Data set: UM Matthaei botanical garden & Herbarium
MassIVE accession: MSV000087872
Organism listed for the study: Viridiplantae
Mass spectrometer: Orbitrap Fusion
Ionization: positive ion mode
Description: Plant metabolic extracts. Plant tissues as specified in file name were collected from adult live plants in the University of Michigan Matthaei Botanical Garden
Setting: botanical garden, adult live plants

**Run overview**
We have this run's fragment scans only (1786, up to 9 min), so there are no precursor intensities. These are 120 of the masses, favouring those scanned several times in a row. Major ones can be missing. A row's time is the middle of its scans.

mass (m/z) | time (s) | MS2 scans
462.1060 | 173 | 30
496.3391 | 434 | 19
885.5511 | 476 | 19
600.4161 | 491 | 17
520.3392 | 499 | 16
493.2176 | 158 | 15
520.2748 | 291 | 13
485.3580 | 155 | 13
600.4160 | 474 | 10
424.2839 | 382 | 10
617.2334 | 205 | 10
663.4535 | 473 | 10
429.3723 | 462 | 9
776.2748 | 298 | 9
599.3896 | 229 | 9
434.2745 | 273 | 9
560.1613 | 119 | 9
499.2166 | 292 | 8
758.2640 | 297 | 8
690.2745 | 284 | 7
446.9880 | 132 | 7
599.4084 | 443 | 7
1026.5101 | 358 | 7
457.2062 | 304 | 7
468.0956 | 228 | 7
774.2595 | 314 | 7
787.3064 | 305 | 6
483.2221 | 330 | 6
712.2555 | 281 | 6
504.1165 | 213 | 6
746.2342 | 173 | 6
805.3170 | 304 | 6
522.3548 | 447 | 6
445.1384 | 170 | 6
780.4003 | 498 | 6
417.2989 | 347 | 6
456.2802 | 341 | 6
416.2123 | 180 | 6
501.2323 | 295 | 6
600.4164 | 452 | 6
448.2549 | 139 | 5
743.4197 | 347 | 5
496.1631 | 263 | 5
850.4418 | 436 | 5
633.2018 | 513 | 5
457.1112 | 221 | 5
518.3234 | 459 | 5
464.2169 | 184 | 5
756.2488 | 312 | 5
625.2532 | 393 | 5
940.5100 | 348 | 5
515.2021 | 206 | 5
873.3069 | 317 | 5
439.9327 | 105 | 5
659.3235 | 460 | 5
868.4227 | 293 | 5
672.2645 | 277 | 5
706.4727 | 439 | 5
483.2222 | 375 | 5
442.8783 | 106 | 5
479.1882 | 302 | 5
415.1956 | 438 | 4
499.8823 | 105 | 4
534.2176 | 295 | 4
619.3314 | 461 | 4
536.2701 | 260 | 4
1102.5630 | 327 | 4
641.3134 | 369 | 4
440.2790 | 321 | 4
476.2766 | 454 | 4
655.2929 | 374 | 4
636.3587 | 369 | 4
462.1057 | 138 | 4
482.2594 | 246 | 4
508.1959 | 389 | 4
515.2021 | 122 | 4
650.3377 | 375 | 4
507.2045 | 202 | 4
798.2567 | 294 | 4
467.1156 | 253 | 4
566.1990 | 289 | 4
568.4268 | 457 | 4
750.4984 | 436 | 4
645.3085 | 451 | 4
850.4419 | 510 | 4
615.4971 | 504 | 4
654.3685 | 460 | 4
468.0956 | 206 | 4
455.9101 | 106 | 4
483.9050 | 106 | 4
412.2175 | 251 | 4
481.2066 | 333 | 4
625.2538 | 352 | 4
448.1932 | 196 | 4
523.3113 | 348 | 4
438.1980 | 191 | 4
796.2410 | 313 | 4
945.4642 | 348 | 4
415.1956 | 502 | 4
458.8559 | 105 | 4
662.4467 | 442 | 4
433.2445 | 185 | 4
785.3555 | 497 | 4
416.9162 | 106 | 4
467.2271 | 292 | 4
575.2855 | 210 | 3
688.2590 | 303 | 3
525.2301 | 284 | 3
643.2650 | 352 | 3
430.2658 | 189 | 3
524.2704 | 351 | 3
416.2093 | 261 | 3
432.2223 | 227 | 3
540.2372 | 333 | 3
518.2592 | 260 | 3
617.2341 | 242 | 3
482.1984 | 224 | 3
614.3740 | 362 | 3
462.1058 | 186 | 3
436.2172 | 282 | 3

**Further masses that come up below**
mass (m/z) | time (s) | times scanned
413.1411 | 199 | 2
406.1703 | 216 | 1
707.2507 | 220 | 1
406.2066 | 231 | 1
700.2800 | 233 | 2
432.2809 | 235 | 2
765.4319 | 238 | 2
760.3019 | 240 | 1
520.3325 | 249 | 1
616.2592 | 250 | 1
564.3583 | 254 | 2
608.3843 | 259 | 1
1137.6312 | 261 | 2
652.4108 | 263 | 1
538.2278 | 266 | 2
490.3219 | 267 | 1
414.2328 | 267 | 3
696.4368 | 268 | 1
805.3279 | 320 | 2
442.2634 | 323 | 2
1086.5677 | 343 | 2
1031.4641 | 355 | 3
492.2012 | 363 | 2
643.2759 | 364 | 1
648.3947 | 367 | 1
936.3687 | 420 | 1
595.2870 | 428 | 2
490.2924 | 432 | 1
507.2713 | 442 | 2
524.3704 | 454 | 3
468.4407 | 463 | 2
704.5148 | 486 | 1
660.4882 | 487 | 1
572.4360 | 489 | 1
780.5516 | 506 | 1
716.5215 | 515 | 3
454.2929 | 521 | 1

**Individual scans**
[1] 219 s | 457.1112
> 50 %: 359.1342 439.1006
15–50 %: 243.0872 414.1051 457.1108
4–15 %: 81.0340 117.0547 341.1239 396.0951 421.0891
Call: C17H21N4O9P, seen as [M+H]+. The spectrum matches flavin mononucleotide, Cc1cc2nc3c(=O)[nH]c(=O)nc-3n(CC(O)C(O)C(O)COP(=O)(O)O)c2cc1C (MSI level 2).
Peaks:
  81.0340 = C5H5O+
  117.0547 = C5H9O3+
  359.1342 = C17H19N4O5+ (loss of H3PO4)
  396.0951 = C16H19N3O7P+ (loss of CH3NO2)
  414.1051 = C16H21N3O8P+ (loss of HNCO)
  439.1006 = C17H20N4O8P+ (loss of H2O)
  457.1108 = C17H22N4O9P+ precursor

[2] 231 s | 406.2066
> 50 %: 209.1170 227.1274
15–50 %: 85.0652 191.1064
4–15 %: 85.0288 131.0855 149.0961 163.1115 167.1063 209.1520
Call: [M+NH4]+, C18H28O9, O=C(O)CC1CCC(=O)C1CC=CCCOC1OC(CO)C(O)C(O)C1O, 12:4+3O fatty acyl hexoside [level 2] A positional isomer or stereoisomer could give the same spectrum.
Peaks:
  85.0288 = C4H5O2+
  85.0652 = C5H9O+
  131.0855 = C10H11+
  149.0961 = C10H13O+
  163.1115 = C11H15O+
  167.1063 = C10H15O2+
  191.1064 = C12H15O2+
  209.1170 = C12H17O3+
  227.1274 = C12H19O4+

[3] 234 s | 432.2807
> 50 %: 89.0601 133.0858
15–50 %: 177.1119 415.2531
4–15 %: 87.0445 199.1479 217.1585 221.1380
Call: [M+NH4]+ of C18H38O10, probably Nonaethylene glycol, OCCOCCOCCOCCOCCOCCOCCOCCOCCO. Estimated probability 0.88. Class: Organooxygen compounds.
Peaks:
  87.0445 = C4H7O2+
  89.0601 = C4H9O2+ from *CCOCCO
  133.0858 = C6H13O3+ from *CCOCCOCCO
  177.1119 = C8H17O4+ from *CCOCCOCCOCCO
  199.1479 = C15H19+
  217.1585 = C15H21O+
  221.1380 = C10H21O5+ from *CCOCCOCCOCCOCCO
  415.2531 = C18H39O10+ (loss of NH3)
Structure candidates for C18H38O10 [M+NH4]+, most likely first:
  Nonaethylene glycol, OCCOCCOCCOCCOCCOCCOCCOCCOCCO 0.88
  not listed 0.12

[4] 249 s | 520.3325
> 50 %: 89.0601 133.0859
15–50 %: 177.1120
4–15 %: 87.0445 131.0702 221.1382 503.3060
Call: [M+NH4]+ of undecaethylene glycol (C22H46O12); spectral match. C(COCCOCCOCCOCCOCCOCCOCCO)OCCOCCOCCO.
Peaks:
  87.0445 = C4H7O2+
  89.0601 = C4H9O2+ from *CCOCCO
  131.0702 = C6H11O3+
  133.0859 = C6H13O3+ from *CCOCCOCCO
  177.1120 = C8H17O4+ from *CCOCCOCCOCCO
  221.1382 = C10H21O5+ from *CCOCCOCCOCCOCCO
  503.3060 = C22H47O12+ (loss of NH3)

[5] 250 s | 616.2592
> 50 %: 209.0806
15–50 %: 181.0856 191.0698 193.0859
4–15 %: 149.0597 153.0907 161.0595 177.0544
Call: Tentatively COc1cc(C=CCO)cc(OC)c1OC(CO)C(O)c1cc(OC)c(OC2OC(CO)C(O)C(O)C2O)c(OC)c1 or a related isomer (C28H38O14, [M+NH4]+). Estimated probability 0.52. Class: Lignan glycosides.
Peaks:
  149.0597 = C9H9O2+
  153.0907 = C9H13O2+
  161.0595 = C10H9O2+
  177.0544 = C10H9O3+
  181.0856 = C10H13O3+
  191.0698 = C11H11O3+
  193.0859 = C11H13O3+
  209.0806 = C11H13O4+
Structure candidates for C28H38O14 [M+NH4]+, most likely first:
  COc1cc(C=CCO)cc(OC)c1OC(CO)C(O)c1cc(OC)c(OC2OC(CO)C(O)C(O)C2O)c(OC)c1 0.11
  COc1cc(C(O)C(COC2OC(CO)C(O)C(O)C2O)Oc2c(OC)cc(C=CCO)cc2OC)cc(OC)c1O 0.09
  COc1cc(C(O)C(CO)Oc2c(OC)cc(C=CCOC3OC(CO)C(O)C(O)C3O)cc2OC)cc(OC)c1O 0.04
  COc1cc(C(O)C(COC2C(O)OC(CO)C(O)C2O)Oc2c(OC)cc(C=CCO)cc2OC)cc(OC)c1O 0.03
  not listed 0.73

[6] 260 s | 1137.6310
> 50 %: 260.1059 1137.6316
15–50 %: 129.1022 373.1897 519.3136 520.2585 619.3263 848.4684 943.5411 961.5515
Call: Tentatively CCC(C)C(NC(=O)C(CCC(N)=O)NC(=O)C(N)CCSC)C(=O)NC(Cc1ccccc1)C(=O)NC(C(=O)NC(CCCCN)C(=O)NC(C(=O)NC(CC(C)C)C(=O)NC(C(=O)NCC(=O)O)C(C)O)C(C)O)C(C)C or a related isomer (C52H88N12O14S, [M+H]+). Estimated probability 0.51.
Peaks:
  129.1022 = C6H13N2O+
  1137.6316 = C52H89N12O14S+ precursor

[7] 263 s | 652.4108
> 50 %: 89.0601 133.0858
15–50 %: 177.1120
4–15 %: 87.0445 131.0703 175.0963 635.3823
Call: C28H58O15, [M+NH4]+: HO-PEG14-OH or an isomer (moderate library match). OCCOCCOCCOCCOCCOCCOCCOCCOCCOCCOCCOCCOCCOCCO.
Peaks:
  87.0445 = C4H7O2+
  89.0601 = C4H9O2+
  131.0703 = C6H11O3+
  133.0858 = C6H13O3+
  175.0963 = C8H15O4+
  177.1120 = C8H17O4+

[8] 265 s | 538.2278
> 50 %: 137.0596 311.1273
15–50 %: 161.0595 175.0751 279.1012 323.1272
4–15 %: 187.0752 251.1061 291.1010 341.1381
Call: Tentatively COc1cc(C2Oc3c(OC)cc(C=CCO)cc3C2COC2OC(CO)C(O)C(O)C2O)ccc1O or a related isomer (C26H32O11, [M+NH4]+). Estimated probability 0.51. Class: 2-arylbenzofuran flavonoids.
Peaks:
  137.0596 = C8H9O2+
  161.0595 = C10H9O2+
  175.0751 = C11H11O2+
  187.0752 = C12H11O2+
  251.1061 = C17H15O2+
  279.1012 = C18H15O3+
  291.1010 = C19H15O3+
  311.1273 = C19H19O4+
  341.1381 = C20H21O5+

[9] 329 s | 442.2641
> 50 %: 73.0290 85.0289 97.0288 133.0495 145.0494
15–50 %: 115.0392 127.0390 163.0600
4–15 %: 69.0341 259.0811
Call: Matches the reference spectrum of 2-octoxy-6-[[(2S,3R,4S,5R)-3,4,5-trihydroxyoxan-2-yl]oxymethyl]oxane-3,4,5-triol. Formula C19H36O10, ion [M+NH4]+, structure C(CC)CCCCCOC1OC(COC2OCC(O)C(O)C2O)C(O)C(O)C1O. Stereochemistry is not determined. Compound class: Lipids and lipid-like molecules > Fatty Acyls.
Peaks:
  69.0341 = C4H5O+
  73.0290 = C3H5O2+
  85.0289 = C4H5O2+
  97.0288 = C5H5O2+
  115.0392 = C5H7O3+
  127.0390 = C6H7O3+
  133.0495 = C5H9O4+
  145.0494 = C6H9O4+
  163.0600 = C6H11O5+

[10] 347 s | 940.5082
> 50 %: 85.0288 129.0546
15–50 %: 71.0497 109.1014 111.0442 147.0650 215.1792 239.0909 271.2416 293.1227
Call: [M+NH4]+ of C44H74O20: Hexsose-deoxyHexose + Hexsose-deoxyHexose + C20H32, C=CC(C)(CCC=C(C)CCC=C(C)CCC=C(C)COC1OC(COC2OC(C)C(O)C(O)C2O)C(O)C(O)C1O)OC1OC(CO)C(OC2OC(C)C(O)C(O)C2O)C(O)C1O, or an isomer much like it. Estimated probability 0.96. Class: Prenol lipids.
Peaks:
  71.0497 = C4H7O+
  85.0288 = C4H5O2+
  109.1014 = C8H13+
  111.0442 = C6H7O2+
  129.0546 = C6H9O3+
  147.0650 = C6H11O4+
  215.1792 = C16H23+
  239.0909 = C12H15O5+
  271.2416 = C20H31+
  293.1227 = C12H21O8+

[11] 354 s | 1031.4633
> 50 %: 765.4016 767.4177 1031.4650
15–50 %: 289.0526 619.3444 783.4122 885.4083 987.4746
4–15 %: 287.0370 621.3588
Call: [M+Na]+ of C47H76O23; probably Nicotianoside IV, C=CC(C)(CCC=C(C)CCC=C(C)CCC=C(C)COC1OC(CO)C(OC2OC(C)C(O)C(O)C2O)C(O)C1O)OC1OC(COC(=O)CC(=O)O)C(OC2OC(C)C(O)C(O)C2O)C(O)C1O or a near isomer. Estimated probability 0.80.
Peaks:
  287.0370 = C9H12NaO9+
  289.0526 = C9H14NaO9+
  619.3444 = C32H52NaO10+
  621.3588 = C32H54NaO10+
  765.4016 = C38H62NaO14+
  767.4177 = C38H64NaO14+
  783.4122 = C38H64NaO15+
  885.4083 = C41H66NaO19+
  987.4746 = C46H76NaO21+ (loss of CO2)
  1031.4650 = C47H76NaO23+ precursor

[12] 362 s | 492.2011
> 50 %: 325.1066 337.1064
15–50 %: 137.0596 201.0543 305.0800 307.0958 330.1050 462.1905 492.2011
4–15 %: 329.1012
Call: [M+H]+ of C28H29NO7; best candidate, uncertain: COc1cc(C2Oc3c(OC)cc(C=CC(=O)NCCc4ccc(O)cc4)cc3C2CO)ccc1O. Estimated probability 0.52. Class: 2-arylbenzofuran flavonoids.
Peaks:
  137.0596 = C8H9O2+
  201.0543 = C12H9O3+
  305.0800 = C19H13O4+
  307.0958 = C19H15O4+
  325.1066 = C19H17O5+
  329.1012 = C18H17O6+
  330.1050 = C25H14O+•
  337.1064 = C20H17O5+
  462.1905 = C27H28NO6+ (loss of CH2O)
  492.2011 = C28H30NO7+ precursor
Structure candidates for C28H29NO7 [M+H]+, most likely first:
  COc1cc(C2Oc3c(OC)cc(C=CC(=O)NCCc4ccc(O)cc4)cc3C2CO)ccc1O 0.52
  not listed 0.48

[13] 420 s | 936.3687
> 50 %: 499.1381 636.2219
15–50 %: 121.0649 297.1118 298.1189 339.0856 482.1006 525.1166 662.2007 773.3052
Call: Tentatively COc1cc(C2Oc3c(OC)cc(C=C(Oc4ccc(C=CC(=O)NCCc5ccc(O)cc5)cc4OC)C(=O)NCCc4ccc(O)cc4)cc3C2C(=O)NCCc2ccc(O)cc2)ccc1O or a related isomer (C54H53N3O12, [M+H]+). Estimated probability 0.51.
Peaks:
  121.0649 = C8H9O+
  297.1118 = C18H17O4+
  298.1189 = C16H16N3O3+
  339.0856 = C19H15O6+
  482.1006 = C28H18O8+•
  499.1381 = C29H23O8+
  636.2219 = C37H34NO9+
  662.2007 = C38H32NO10+
  773.3052 = C45H45N2O10+
Structure candidates for C54H53N3O12 [M+H]+, most likely first:
  COc1cc(C2Oc3c(OC)cc(C=C(Oc4ccc(C=CC(=O)NCCc5ccc(O)cc5)cc4OC)C(=O)NCCc4ccc(O)cc4)cc3C2C(=O)NCCc2ccc(O)cc2)ccc1O 0.38
  COc1cc(C=C(Oc2cc3c(cc2OC)C=C(C(=O)NCCc2ccc(O)cc2)C(C(=O)NCCc2ccc(O)cc2)C3c2ccc(O)c(OC)c2)C(=O)NCCc2ccc(O)cc2)ccc1O 0.18
  not listed 0.44

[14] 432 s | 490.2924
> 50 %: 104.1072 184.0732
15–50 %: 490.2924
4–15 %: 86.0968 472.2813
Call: [M+H]+ of LPC 16:3, C24H44NO7P (rule-based lipid annotation).
Peaks:
  86.0968 = C5H12N+
  104.1072 = C5H14NO+
  184.0732 = C5H15NO4P+
  472.2813 = C24H43NO6P+ (loss of H2O)
  490.2924 = C24H45NO7P+ precursor

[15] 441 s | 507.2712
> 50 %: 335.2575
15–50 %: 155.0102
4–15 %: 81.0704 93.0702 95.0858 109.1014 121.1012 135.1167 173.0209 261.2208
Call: [M+H]+ of LPG 18:3, C24H43O9P. Estimated probability 0.90.
Peaks:
  81.0704 = C6H9+
  93.0702 = C7H9+
  95.0858 = C7H11+
  109.1014 = C8H13+
  121.1012 = C9H13+
  135.1167 = C10H15+
  155.0102 = C3H8O5P+
  173.0209 = C3H10O6P+
  261.2208 = C18H29O+
  335.2575 = C21H35O3+

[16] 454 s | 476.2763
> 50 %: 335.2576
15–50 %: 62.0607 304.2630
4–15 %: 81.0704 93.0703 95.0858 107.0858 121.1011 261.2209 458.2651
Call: LPE 18:3, C23H42NO7P, [M+H]+; lysophosphatidylethanolamine by its class-specific fragments.
Peaks:
  62.0607 = C2H8NO+
  81.0704 = C6H9+
  93.0703 = C7H9+
  95.0858 = C7H11+
  107.0858 = C8H11+
  121.1011 = C9H13+
  261.2209 = C18H29O+
  304.2630 = C20H34NO+
  335.2576 = C21H35O3+
  458.2651 = C23H41NO6P+ (loss of H2O)

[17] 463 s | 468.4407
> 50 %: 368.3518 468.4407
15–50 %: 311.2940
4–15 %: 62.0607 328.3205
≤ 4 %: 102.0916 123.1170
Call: [M+H]+ of C29H57NO3; probably CCCCCCCCCCCCCCCCCC(=O)OCCN1C(C)(C)CC(O)CC1(C)C or a near isomer. Estimated probability 0.71. Class: Fatty Acyls.
Peaks:
  62.0607 = C2H8NO+
  102.0916 = C5H12NO+
  123.1170 = C9H15+
  311.2940 = C20H39O2+
  328.3205 = C20H42NO2+
  368.3518 = C23H46NO2+
  468.4407 = C29H58NO3+ precursor

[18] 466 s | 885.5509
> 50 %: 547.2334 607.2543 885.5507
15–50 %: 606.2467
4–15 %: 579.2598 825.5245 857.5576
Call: Tentatively Pheophytin-b, C=Cc1c(C)c2cc3nc(c4c5[nH]c(cc6nc(cc1[nH]2)C(C=O)=C6CC)c(C)c5C(=O)C4C(=O)OC)C(CCC(=O)OCC=C(C)CCCC(C)CCCC(C)CCCC(C)C)C3C or a related isomer (C55H72N4O6, [M+H]+). Estimated probability 0.67. Class: Tetrapyrroles and derivatives.
Peaks:
  547.2334 = C33H31N4O4+
  579.2598 = C34H35N4O5+
  606.2467 = C35H34N4O6+•
  607.2543 = C35H35N4O6+
  857.5576 = C54H73N4O5+ (loss of CO)
  885.5507 = C55H73N4O6+ precursor

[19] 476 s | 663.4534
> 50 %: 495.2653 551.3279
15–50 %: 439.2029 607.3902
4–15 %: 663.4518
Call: C42H63O4P, seen as [M+H]+. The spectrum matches Tris(2,4-di-tert-butylphenyl)phosphate, CC(C)(C)c1cc(C(C)(C)C)ccc1OP(=O)(Oc1ccc(C(C)(C)C)cc1C(C)(C)C)Oc1ccc(C(C)(C)C)cc1C(C)(C)C (MSI level 2). Stereochemistry is not determined.
Peaks:
  439.2029 = C26H32O4P+
  495.2653 = C30H40O4P+
  551.3279 = C34H48O4P+
  607.3902 = C38H56O4P+ (loss of C4H8)
  663.4518 = C42H64O4P+ precursor

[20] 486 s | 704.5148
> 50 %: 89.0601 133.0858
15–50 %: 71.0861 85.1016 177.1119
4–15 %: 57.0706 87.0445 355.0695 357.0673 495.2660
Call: Tentatively CCCCCCCCCCOCCOCCOCCOCCOCCOCCOCCOCCOCCOCCOCCOCCO or a related isomer (C34H70O13, [M+NH4]+). Estimated probability 0.55. Class: Organooxygen compounds.
Peaks:
  57.0706 = C4H9+
  71.0861 = C5H11+
  85.1016 = C6H13+
  87.0445 = C4H7O2+
  89.0601 = C4H9O2+
  133.0858 = C6H13O3+
  177.1119 = C8H17O4+

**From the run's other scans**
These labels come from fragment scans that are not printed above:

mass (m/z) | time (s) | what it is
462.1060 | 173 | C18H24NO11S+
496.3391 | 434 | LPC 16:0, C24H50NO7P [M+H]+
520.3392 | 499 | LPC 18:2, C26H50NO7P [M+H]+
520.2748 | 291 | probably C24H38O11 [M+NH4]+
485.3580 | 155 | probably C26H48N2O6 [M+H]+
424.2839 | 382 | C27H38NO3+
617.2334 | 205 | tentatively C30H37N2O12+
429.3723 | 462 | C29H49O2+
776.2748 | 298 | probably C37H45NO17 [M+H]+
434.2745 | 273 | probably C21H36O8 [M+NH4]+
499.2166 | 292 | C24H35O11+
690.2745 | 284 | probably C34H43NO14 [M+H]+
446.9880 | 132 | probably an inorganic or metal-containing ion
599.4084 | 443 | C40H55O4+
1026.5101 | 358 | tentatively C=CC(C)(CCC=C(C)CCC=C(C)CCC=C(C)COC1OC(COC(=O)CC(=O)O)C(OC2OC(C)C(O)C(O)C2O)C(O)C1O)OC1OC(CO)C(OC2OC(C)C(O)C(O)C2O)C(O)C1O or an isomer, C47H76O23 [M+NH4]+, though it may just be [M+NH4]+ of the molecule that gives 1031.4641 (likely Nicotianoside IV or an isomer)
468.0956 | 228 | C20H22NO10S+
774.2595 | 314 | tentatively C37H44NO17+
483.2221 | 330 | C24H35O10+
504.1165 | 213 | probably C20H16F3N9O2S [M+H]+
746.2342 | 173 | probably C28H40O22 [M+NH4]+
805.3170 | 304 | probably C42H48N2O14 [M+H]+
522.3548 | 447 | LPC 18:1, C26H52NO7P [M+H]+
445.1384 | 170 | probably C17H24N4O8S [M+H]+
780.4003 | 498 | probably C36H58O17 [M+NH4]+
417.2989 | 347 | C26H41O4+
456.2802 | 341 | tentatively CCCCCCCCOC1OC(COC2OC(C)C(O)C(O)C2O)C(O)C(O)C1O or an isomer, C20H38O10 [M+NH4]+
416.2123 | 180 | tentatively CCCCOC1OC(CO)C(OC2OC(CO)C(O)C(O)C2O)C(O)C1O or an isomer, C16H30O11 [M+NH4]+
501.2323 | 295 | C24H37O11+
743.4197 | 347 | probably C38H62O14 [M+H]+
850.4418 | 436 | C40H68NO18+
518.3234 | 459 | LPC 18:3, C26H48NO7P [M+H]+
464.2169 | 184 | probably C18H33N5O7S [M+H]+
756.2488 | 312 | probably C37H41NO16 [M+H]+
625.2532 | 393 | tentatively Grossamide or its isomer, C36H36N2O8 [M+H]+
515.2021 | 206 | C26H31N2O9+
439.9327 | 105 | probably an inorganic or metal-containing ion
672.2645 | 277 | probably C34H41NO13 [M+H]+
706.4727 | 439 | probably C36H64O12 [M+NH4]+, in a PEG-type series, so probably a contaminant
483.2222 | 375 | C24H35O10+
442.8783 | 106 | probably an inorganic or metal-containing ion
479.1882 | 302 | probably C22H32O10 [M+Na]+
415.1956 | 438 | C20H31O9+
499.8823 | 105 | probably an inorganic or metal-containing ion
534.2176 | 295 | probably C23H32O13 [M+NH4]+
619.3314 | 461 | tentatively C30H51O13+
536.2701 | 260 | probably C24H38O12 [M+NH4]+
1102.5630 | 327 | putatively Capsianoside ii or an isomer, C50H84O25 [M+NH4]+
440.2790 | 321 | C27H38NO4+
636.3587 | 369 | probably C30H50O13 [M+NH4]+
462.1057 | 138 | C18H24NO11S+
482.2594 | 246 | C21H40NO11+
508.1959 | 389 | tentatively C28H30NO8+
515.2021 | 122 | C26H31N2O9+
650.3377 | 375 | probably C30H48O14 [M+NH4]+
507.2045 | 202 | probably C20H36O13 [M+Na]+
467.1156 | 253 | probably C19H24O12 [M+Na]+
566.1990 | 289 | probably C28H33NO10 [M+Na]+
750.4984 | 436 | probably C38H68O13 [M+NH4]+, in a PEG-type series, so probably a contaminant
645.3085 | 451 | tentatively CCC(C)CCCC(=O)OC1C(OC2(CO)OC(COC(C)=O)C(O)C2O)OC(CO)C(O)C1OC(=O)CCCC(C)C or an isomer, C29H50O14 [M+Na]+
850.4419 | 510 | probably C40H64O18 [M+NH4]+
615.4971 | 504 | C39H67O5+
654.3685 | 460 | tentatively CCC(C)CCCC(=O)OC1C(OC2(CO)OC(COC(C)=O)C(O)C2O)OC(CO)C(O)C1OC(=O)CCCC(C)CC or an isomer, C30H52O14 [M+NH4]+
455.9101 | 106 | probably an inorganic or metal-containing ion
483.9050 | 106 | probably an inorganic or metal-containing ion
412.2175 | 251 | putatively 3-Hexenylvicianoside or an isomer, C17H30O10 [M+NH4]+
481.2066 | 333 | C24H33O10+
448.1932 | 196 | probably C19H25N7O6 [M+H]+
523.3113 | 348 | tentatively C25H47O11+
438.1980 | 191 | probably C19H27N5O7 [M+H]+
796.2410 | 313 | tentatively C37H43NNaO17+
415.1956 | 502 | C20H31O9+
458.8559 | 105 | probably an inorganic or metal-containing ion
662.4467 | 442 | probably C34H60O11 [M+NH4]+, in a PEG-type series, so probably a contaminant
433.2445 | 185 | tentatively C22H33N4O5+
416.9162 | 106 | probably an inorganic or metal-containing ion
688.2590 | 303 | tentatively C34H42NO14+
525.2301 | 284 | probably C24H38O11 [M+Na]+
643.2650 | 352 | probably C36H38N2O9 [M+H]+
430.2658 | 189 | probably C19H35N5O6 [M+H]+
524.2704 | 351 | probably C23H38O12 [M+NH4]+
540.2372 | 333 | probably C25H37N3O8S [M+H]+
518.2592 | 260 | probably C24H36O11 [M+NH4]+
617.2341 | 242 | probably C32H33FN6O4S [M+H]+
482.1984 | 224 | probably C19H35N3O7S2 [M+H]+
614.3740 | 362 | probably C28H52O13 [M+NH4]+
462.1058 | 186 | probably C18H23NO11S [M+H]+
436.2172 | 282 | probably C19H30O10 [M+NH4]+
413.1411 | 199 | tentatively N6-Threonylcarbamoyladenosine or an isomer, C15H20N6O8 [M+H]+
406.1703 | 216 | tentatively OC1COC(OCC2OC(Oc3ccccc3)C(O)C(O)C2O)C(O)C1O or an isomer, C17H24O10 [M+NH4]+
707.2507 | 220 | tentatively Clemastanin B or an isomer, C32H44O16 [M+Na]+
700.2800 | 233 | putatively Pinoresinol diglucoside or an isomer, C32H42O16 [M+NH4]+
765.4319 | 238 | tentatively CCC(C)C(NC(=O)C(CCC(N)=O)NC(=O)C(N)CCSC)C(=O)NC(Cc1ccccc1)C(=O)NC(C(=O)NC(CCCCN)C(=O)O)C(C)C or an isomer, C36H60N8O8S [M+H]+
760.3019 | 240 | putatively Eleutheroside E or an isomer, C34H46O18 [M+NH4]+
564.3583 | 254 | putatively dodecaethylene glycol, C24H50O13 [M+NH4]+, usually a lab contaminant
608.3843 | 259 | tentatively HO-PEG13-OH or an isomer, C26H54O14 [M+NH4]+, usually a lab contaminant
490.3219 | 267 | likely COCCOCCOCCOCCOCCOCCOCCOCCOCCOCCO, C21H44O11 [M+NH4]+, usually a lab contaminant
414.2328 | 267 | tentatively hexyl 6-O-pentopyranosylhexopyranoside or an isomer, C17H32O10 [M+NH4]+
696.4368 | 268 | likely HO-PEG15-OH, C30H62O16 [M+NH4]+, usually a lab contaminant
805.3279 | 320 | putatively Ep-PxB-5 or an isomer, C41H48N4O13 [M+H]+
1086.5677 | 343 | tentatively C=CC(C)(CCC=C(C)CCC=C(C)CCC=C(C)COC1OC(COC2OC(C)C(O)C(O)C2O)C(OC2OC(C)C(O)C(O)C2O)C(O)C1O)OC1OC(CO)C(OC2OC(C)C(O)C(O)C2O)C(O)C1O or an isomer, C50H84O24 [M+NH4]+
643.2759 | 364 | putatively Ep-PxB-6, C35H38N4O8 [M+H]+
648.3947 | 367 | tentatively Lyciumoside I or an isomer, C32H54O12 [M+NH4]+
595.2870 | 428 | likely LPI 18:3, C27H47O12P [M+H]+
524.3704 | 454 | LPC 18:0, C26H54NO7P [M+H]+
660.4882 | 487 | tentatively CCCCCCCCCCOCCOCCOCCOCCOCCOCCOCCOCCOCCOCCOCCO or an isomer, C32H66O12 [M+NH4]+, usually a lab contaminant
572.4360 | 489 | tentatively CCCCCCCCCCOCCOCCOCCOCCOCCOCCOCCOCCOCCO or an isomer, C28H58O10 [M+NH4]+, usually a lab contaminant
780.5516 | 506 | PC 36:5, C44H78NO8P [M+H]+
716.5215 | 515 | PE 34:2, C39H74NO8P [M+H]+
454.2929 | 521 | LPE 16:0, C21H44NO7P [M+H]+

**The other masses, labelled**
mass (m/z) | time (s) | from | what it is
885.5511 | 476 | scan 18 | tentatively Pheophytin-b or an isomer, C55H72N4O6 [M+H]+
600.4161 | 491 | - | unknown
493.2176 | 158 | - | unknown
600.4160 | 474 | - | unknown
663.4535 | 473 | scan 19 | putatively Tris(2,4-di-tert-butylphenyl)phosphate, C42H63O4P [M+H]+, usually a lab contaminant
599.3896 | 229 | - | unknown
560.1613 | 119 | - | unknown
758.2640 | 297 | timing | probably [M+H-H2O]+ of the molecule that gives 776.2748 (C37H45NO17)
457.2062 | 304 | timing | probably [M+H]+ of the molecule that gives 479.1882 (C22H32O10)
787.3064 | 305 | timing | probably [M+H-H2O]+ of the molecule that gives 805.3170 (C42H48N2O14)
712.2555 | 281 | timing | probably [M+Na]+ of the molecule that gives 690.2745 (C34H43NO14)
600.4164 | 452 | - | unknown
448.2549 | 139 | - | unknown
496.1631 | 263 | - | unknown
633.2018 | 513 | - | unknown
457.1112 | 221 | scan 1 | putatively flavin mononucleotide, C17H21N4O9P [M+H]+
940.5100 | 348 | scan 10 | Hexsose-deoxyHexose + Hexsose-deoxyHexose + C20H32 or an isomer, C44H74O20 [M+NH4]+
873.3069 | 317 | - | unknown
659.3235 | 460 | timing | probably [M+Na]+ of the molecule that gives 654.3685 (C30H52O14)
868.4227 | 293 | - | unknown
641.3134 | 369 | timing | probably [M+Na]+ of the molecule that gives 636.3587 (C30H50O13)
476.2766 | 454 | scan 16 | LPE 18:3, C23H42NO7P [M+H]+
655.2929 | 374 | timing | probably [M+Na]+ of the molecule that gives 650.3377 (C30H48O14)
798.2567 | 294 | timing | probably [M+Na]+ of the molecule that gives 776.2748 (C37H45NO17)
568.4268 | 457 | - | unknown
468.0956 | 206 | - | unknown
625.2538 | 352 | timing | probably [M+H-H2O]+ of the molecule that gives 643.2650 (C36H38N2O9)
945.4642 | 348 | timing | probably [M+Na]+ of the molecule that gives 940.5100 (C44H74O20)
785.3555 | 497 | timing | probably [M+Na]+ of the molecule that gives 780.4003 (C36H58O17)
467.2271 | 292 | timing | probably [M+H-2H2O]+ of the molecule that gives 520.2748 (C24H38O11)
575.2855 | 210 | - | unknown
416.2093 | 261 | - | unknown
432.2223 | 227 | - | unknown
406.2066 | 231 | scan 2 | putatively 12:4+3O fatty acyl hexoside or an isomer, C18H28O9 [M+NH4]+
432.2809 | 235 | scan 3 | likely Nonaethylene glycol, C18H38O10 [M+NH4]+, usually a lab contaminant
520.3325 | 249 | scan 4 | putatively undecaethylene glycol, C22H46O12 [M+NH4]+, usually a lab contaminant
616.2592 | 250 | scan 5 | tentatively COc1cc(C=CCO)cc(OC)c1OC(CO)C(O)c1cc(OC)c(OC2OC(CO)C(O)C(O)C2O)c(OC)c1 or an isomer, C28H38O14 [M+NH4]+
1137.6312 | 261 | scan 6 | tentatively CCC(C)C(NC(=O)C(CCC(N)=O)NC(=O)C(N)CCSC)C(=O)NC(Cc1ccccc1)C(=O)NC(C(=O)NC(CCCCN)C(=O)NC(C(=O)NC(CC(C)C)C(=O)NC(C(=O)NCC(=O)O)C(C)O)C(C)O)C(C)C or an isomer, C52H88N12O14S [M+H]+
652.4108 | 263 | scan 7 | tentatively HO-PEG14-OH or an isomer, C28H58O15 [M+NH4]+, usually a lab contaminant
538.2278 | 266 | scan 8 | tentatively COc1cc(C2Oc3c(OC)cc(C=CCO)cc3C2COC2OC(CO)C(O)C(O)C2O)ccc1O or an isomer, C26H32O11 [M+NH4]+
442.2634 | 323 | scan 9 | putatively 2-octoxy-6-[[(2S,3R,4S,5R)-3,4,5-trihydroxyoxan-2-yl]oxymethyl]oxane-3,4,5-triol or an isomer, C19H36O10 [M+NH4]+
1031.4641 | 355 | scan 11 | likely Nicotianoside IV or an isomer, C47H76O23 [M+Na]+
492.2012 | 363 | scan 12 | tentatively COc1cc(C2Oc3c(OC)cc(C=CC(=O)NCCc4ccc(O)cc4)cc3C2CO)ccc1O, C28H29NO7 [M+H]+
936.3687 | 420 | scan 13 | tentatively COc1cc(C2Oc3c(OC)cc(C=C(Oc4ccc(C=CC(=O)NCCc5ccc(O)cc5)cc4OC)C(=O)NCCc4ccc(O)cc4)cc3C2C(=O)NCCc2ccc(O)cc2)ccc1O or an isomer, C54H53N3O12 [M+H]+
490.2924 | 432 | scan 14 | LPC 16:3, C24H44NO7P [M+H]+
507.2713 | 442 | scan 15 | LPG 18:3, C24H43O9P [M+H]+
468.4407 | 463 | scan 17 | likely CCCCCCCCCCCCCCCCCC(=O)OCCN1C(C)(C)CC(O)CC1(C)C or an isomer, C29H57NO3 [M+H]+, usually a lab contaminant
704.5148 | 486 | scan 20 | tentatively CCCCCCCCCCOCCOCCOCCOCCOCCOCCOCCOCCOCCOCCOCCOCCO or an isomer, C34H70O13 [M+NH4]+, usually a lab contaminant

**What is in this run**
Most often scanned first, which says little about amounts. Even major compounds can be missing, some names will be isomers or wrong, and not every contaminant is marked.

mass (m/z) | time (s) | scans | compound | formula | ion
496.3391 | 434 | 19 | LPC 16:0 | C24H50NO7P | [M+H]+
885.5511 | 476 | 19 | tentatively Pheophytin-b or an isomer | C55H72N4O6 | [M+H]+
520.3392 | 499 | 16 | LPC 18:2 | C26H50NO7P | [M+H]+
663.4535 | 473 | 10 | putatively Tris(2,4-di-tert-butylphenyl)phosphate, usually a lab contaminant | C42H63O4P | [M+H]+
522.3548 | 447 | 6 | LPC 18:1 | C26H52NO7P | [M+H]+
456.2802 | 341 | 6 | tentatively CCCCCCCCOC1OC(COC2OC(C)C(O)C(O)C2O)C(O)C(O)C1O or an isomer | C20H38O10 | [M+NH4]+
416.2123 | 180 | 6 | tentatively CCCCOC1OC(CO)C(OC2OC(CO)C(O)C(O)C2O)C(O)C1O or an isomer | C16H30O11 | [M+NH4]+
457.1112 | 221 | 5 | putatively flavin mononucleotide | C17H21N4O9P | [M+H]+
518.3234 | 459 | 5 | LPC 18:3 | C26H48NO7P | [M+H]+
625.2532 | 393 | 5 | tentatively Grossamide or its isomer | C36H36N2O8 | [M+H]+
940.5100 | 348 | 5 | Hexsose-deoxyHexose + Hexsose-deoxyHexose + C20H32 or an isomer | C44H74O20 | [M+NH4]+
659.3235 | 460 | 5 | tentatively CCC(C)CCCC(=O)OC1C(OC2(CO)OC(COC(C)=O)C(O)C2O)OC(CO)C(O)C1OC(=O)CCCC(C)CC or an isomer | C30H52O14 | probably [M+Na]+
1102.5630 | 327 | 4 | putatively Capsianoside ii or an isomer | C50H84O25 | [M+NH4]+
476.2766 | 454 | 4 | LPE 18:3 | C23H42NO7P | [M+H]+
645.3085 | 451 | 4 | tentatively CCC(C)CCCC(=O)OC1C(OC2(CO)OC(COC(C)=O)C(O)C2O)OC(CO)C(O)C1OC(=O)CCCC(C)C or an isomer | C29H50O14 | [M+Na]+
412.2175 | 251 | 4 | putatively 3-Hexenylvicianoside or an isomer | C17H30O10 | [M+NH4]+
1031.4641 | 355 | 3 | likely Nicotianoside IV or an isomer | C47H76O23 | [M+Na]+
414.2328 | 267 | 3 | tentatively hexyl 6-O-pentopyranosylhexopyranoside or an isomer | C17H32O10 | [M+NH4]+
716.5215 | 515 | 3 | PE 34:2 | C39H74NO8P | [M+H]+
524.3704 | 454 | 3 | LPC 18:0 | C26H54NO7P | [M+H]+
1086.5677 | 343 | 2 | tentatively C=CC(C)(CCC=C(C)CCC=C(C)CCC=C(C)COC1OC(COC2OC(C)C(O)C(O)C2O)C(OC2OC(C)C(O)C(O)C2O)C(O)C1O)OC1OC(CO)C(OC2OC(C)C(O)C(O)C2O)C(O)C1O or an isomer | C50H84O24 | [M+NH4]+
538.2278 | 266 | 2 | tentatively COc1cc(C2Oc3c(OC)cc(C=CCO)cc3C2COC2OC(CO)C(O)C(O)C2O)ccc1O or an isomer | C26H32O11 | [M+NH4]+
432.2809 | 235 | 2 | likely Nonaethylene glycol, usually a lab contaminant | C18H38O10 | [M+NH4]+
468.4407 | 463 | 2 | likely CCCCCCCCCCCCCCCCCC(=O)OCCN1C(C)(C)CC(O)CC1(C)C or an isomer, usually a lab contaminant | C29H57NO3 | [M+H]+
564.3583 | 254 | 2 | putatively dodecaethylene glycol, usually a lab contaminant | C24H50O13 | [M+NH4]+
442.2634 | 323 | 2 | putatively 2-octoxy-6-[[(2S,3R,4S,5R)-3,4,5-trihydroxyoxan-2-yl]oxymethyl]oxane-3,4,5-triol or an isomer | C19H36O10 | [M+NH4]+
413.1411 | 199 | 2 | tentatively N6-Threonylcarbamoyladenosine or an isomer | C15H20N6O8 | [M+H]+
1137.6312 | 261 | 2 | tentatively CCC(C)C(NC(=O)C(CCC(N)=O)NC(=O)C(N)CCSC)C(=O)NC(Cc1ccccc1)C(=O)NC(C(=O)NC(CCCCN)C(=O)NC(C(=O)NC(CC(C)C)C(=O)NC(C(=O)NCC(=O)O)C(C)O)C(C)O)C(C)C or an isomer | C52H88N12O14S | [M+H]+
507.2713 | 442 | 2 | LPG 18:3 | C24H43O9P | [M+H]+
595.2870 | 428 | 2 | likely LPI 18:3 | C27H47O12P | [M+H]+
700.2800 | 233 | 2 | putatively Pinoresinol diglucoside or an isomer | C32H42O16 | [M+NH4]+
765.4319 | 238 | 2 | tentatively CCC(C)C(NC(=O)C(CCC(N)=O)NC(=O)C(N)CCSC)C(=O)NC(Cc1ccccc1)C(=O)NC(C(=O)NC(CCCCN)C(=O)O)C(C)C or an isomer | C36H60N8O8S | [M+H]+
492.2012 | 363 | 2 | tentatively COc1cc(C2Oc3c(OC)cc(C=CC(=O)NCCc4ccc(O)cc4)cc3C2CO)ccc1O | C28H29NO7 | [M+H]+
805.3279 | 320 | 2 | putatively Ep-PxB-5 or an isomer | C41H48N4O13 | [M+H]+
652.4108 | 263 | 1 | tentatively HO-PEG14-OH or an isomer, usually a lab contaminant | C28H58O15 | [M+NH4]+
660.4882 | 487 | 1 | tentatively CCCCCCCCCCOCCOCCOCCOCCOCCOCCOCCOCCOCCOCCOCCO or an isomer, usually a lab contaminant | C32H66O12 | [M+NH4]+
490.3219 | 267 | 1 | likely COCCOCCOCCOCCOCCOCCOCCOCCOCCOCCO, usually a lab contaminant | C21H44O11 | [M+NH4]+
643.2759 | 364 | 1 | putatively Ep-PxB-6 | C35H38N4O8 | [M+H]+
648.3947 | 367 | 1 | tentatively Lyciumoside I or an isomer | C32H54O12 | [M+NH4]+
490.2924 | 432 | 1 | LPC 16:3 | C24H44NO7P | [M+H]+
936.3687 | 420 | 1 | tentatively COc1cc(C2Oc3c(OC)cc(C=C(Oc4ccc(C=CC(=O)NCCc5ccc(O)cc5)cc4OC)C(=O)NCCc4ccc(O)cc4)cc3C2C(=O)NCCc2ccc(O)cc2)ccc1O or an isomer | C54H53N3O12 | [M+H]+
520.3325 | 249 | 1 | putatively undecaethylene glycol, usually a lab contaminant | C22H46O12 | [M+NH4]+
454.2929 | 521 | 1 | LPE 16:0 | C21H44NO7P | [M+H]+
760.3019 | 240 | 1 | putatively Eleutheroside E or an isomer | C34H46O18 | [M+NH4]+
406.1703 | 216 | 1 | tentatively OC1COC(OCC2OC(Oc3ccccc3)C(O)C(O)C2O)C(O)C1O or an isomer | C17H24O10 | [M+NH4]+
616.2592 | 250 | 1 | tentatively COc1cc(C=CCO)cc(OC)c1OC(CO)C(O)c1cc(OC)c(OC2OC(CO)C(O)C(O)C2O)c(OC)c1 or an isomer | C28H38O14 | [M+NH4]+
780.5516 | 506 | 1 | PC 36:5 | C44H78NO8P | [M+H]+
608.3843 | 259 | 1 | tentatively HO-PEG13-OH or an isomer, usually a lab contaminant | C26H54O14 | [M+NH4]+
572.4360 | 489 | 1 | tentatively CCCCCCCCCCOCCOCCOCCOCCOCCOCCOCCOCCOCCO or an isomer, usually a lab contaminant | C28H58O10 | [M+NH4]+
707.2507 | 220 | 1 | tentatively Clemastanin B or an isomer | C32H44O16 | [M+Na]+
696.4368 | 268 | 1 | likely HO-PEG15-OH, usually a lab contaminant | C30H62O16 | [M+NH4]+
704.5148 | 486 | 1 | tentatively CCCCCCCCCCOCCOCCOCCOCCOCCOCCOCCOCCOCCOCCOCCOCCO or an isomer, usually a lab contaminant | C34H70O13 | [M+NH4]+
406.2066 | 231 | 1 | putatively 12:4+3O fatty acyl hexoside or an isomer | C18H28O9 | [M+NH4]+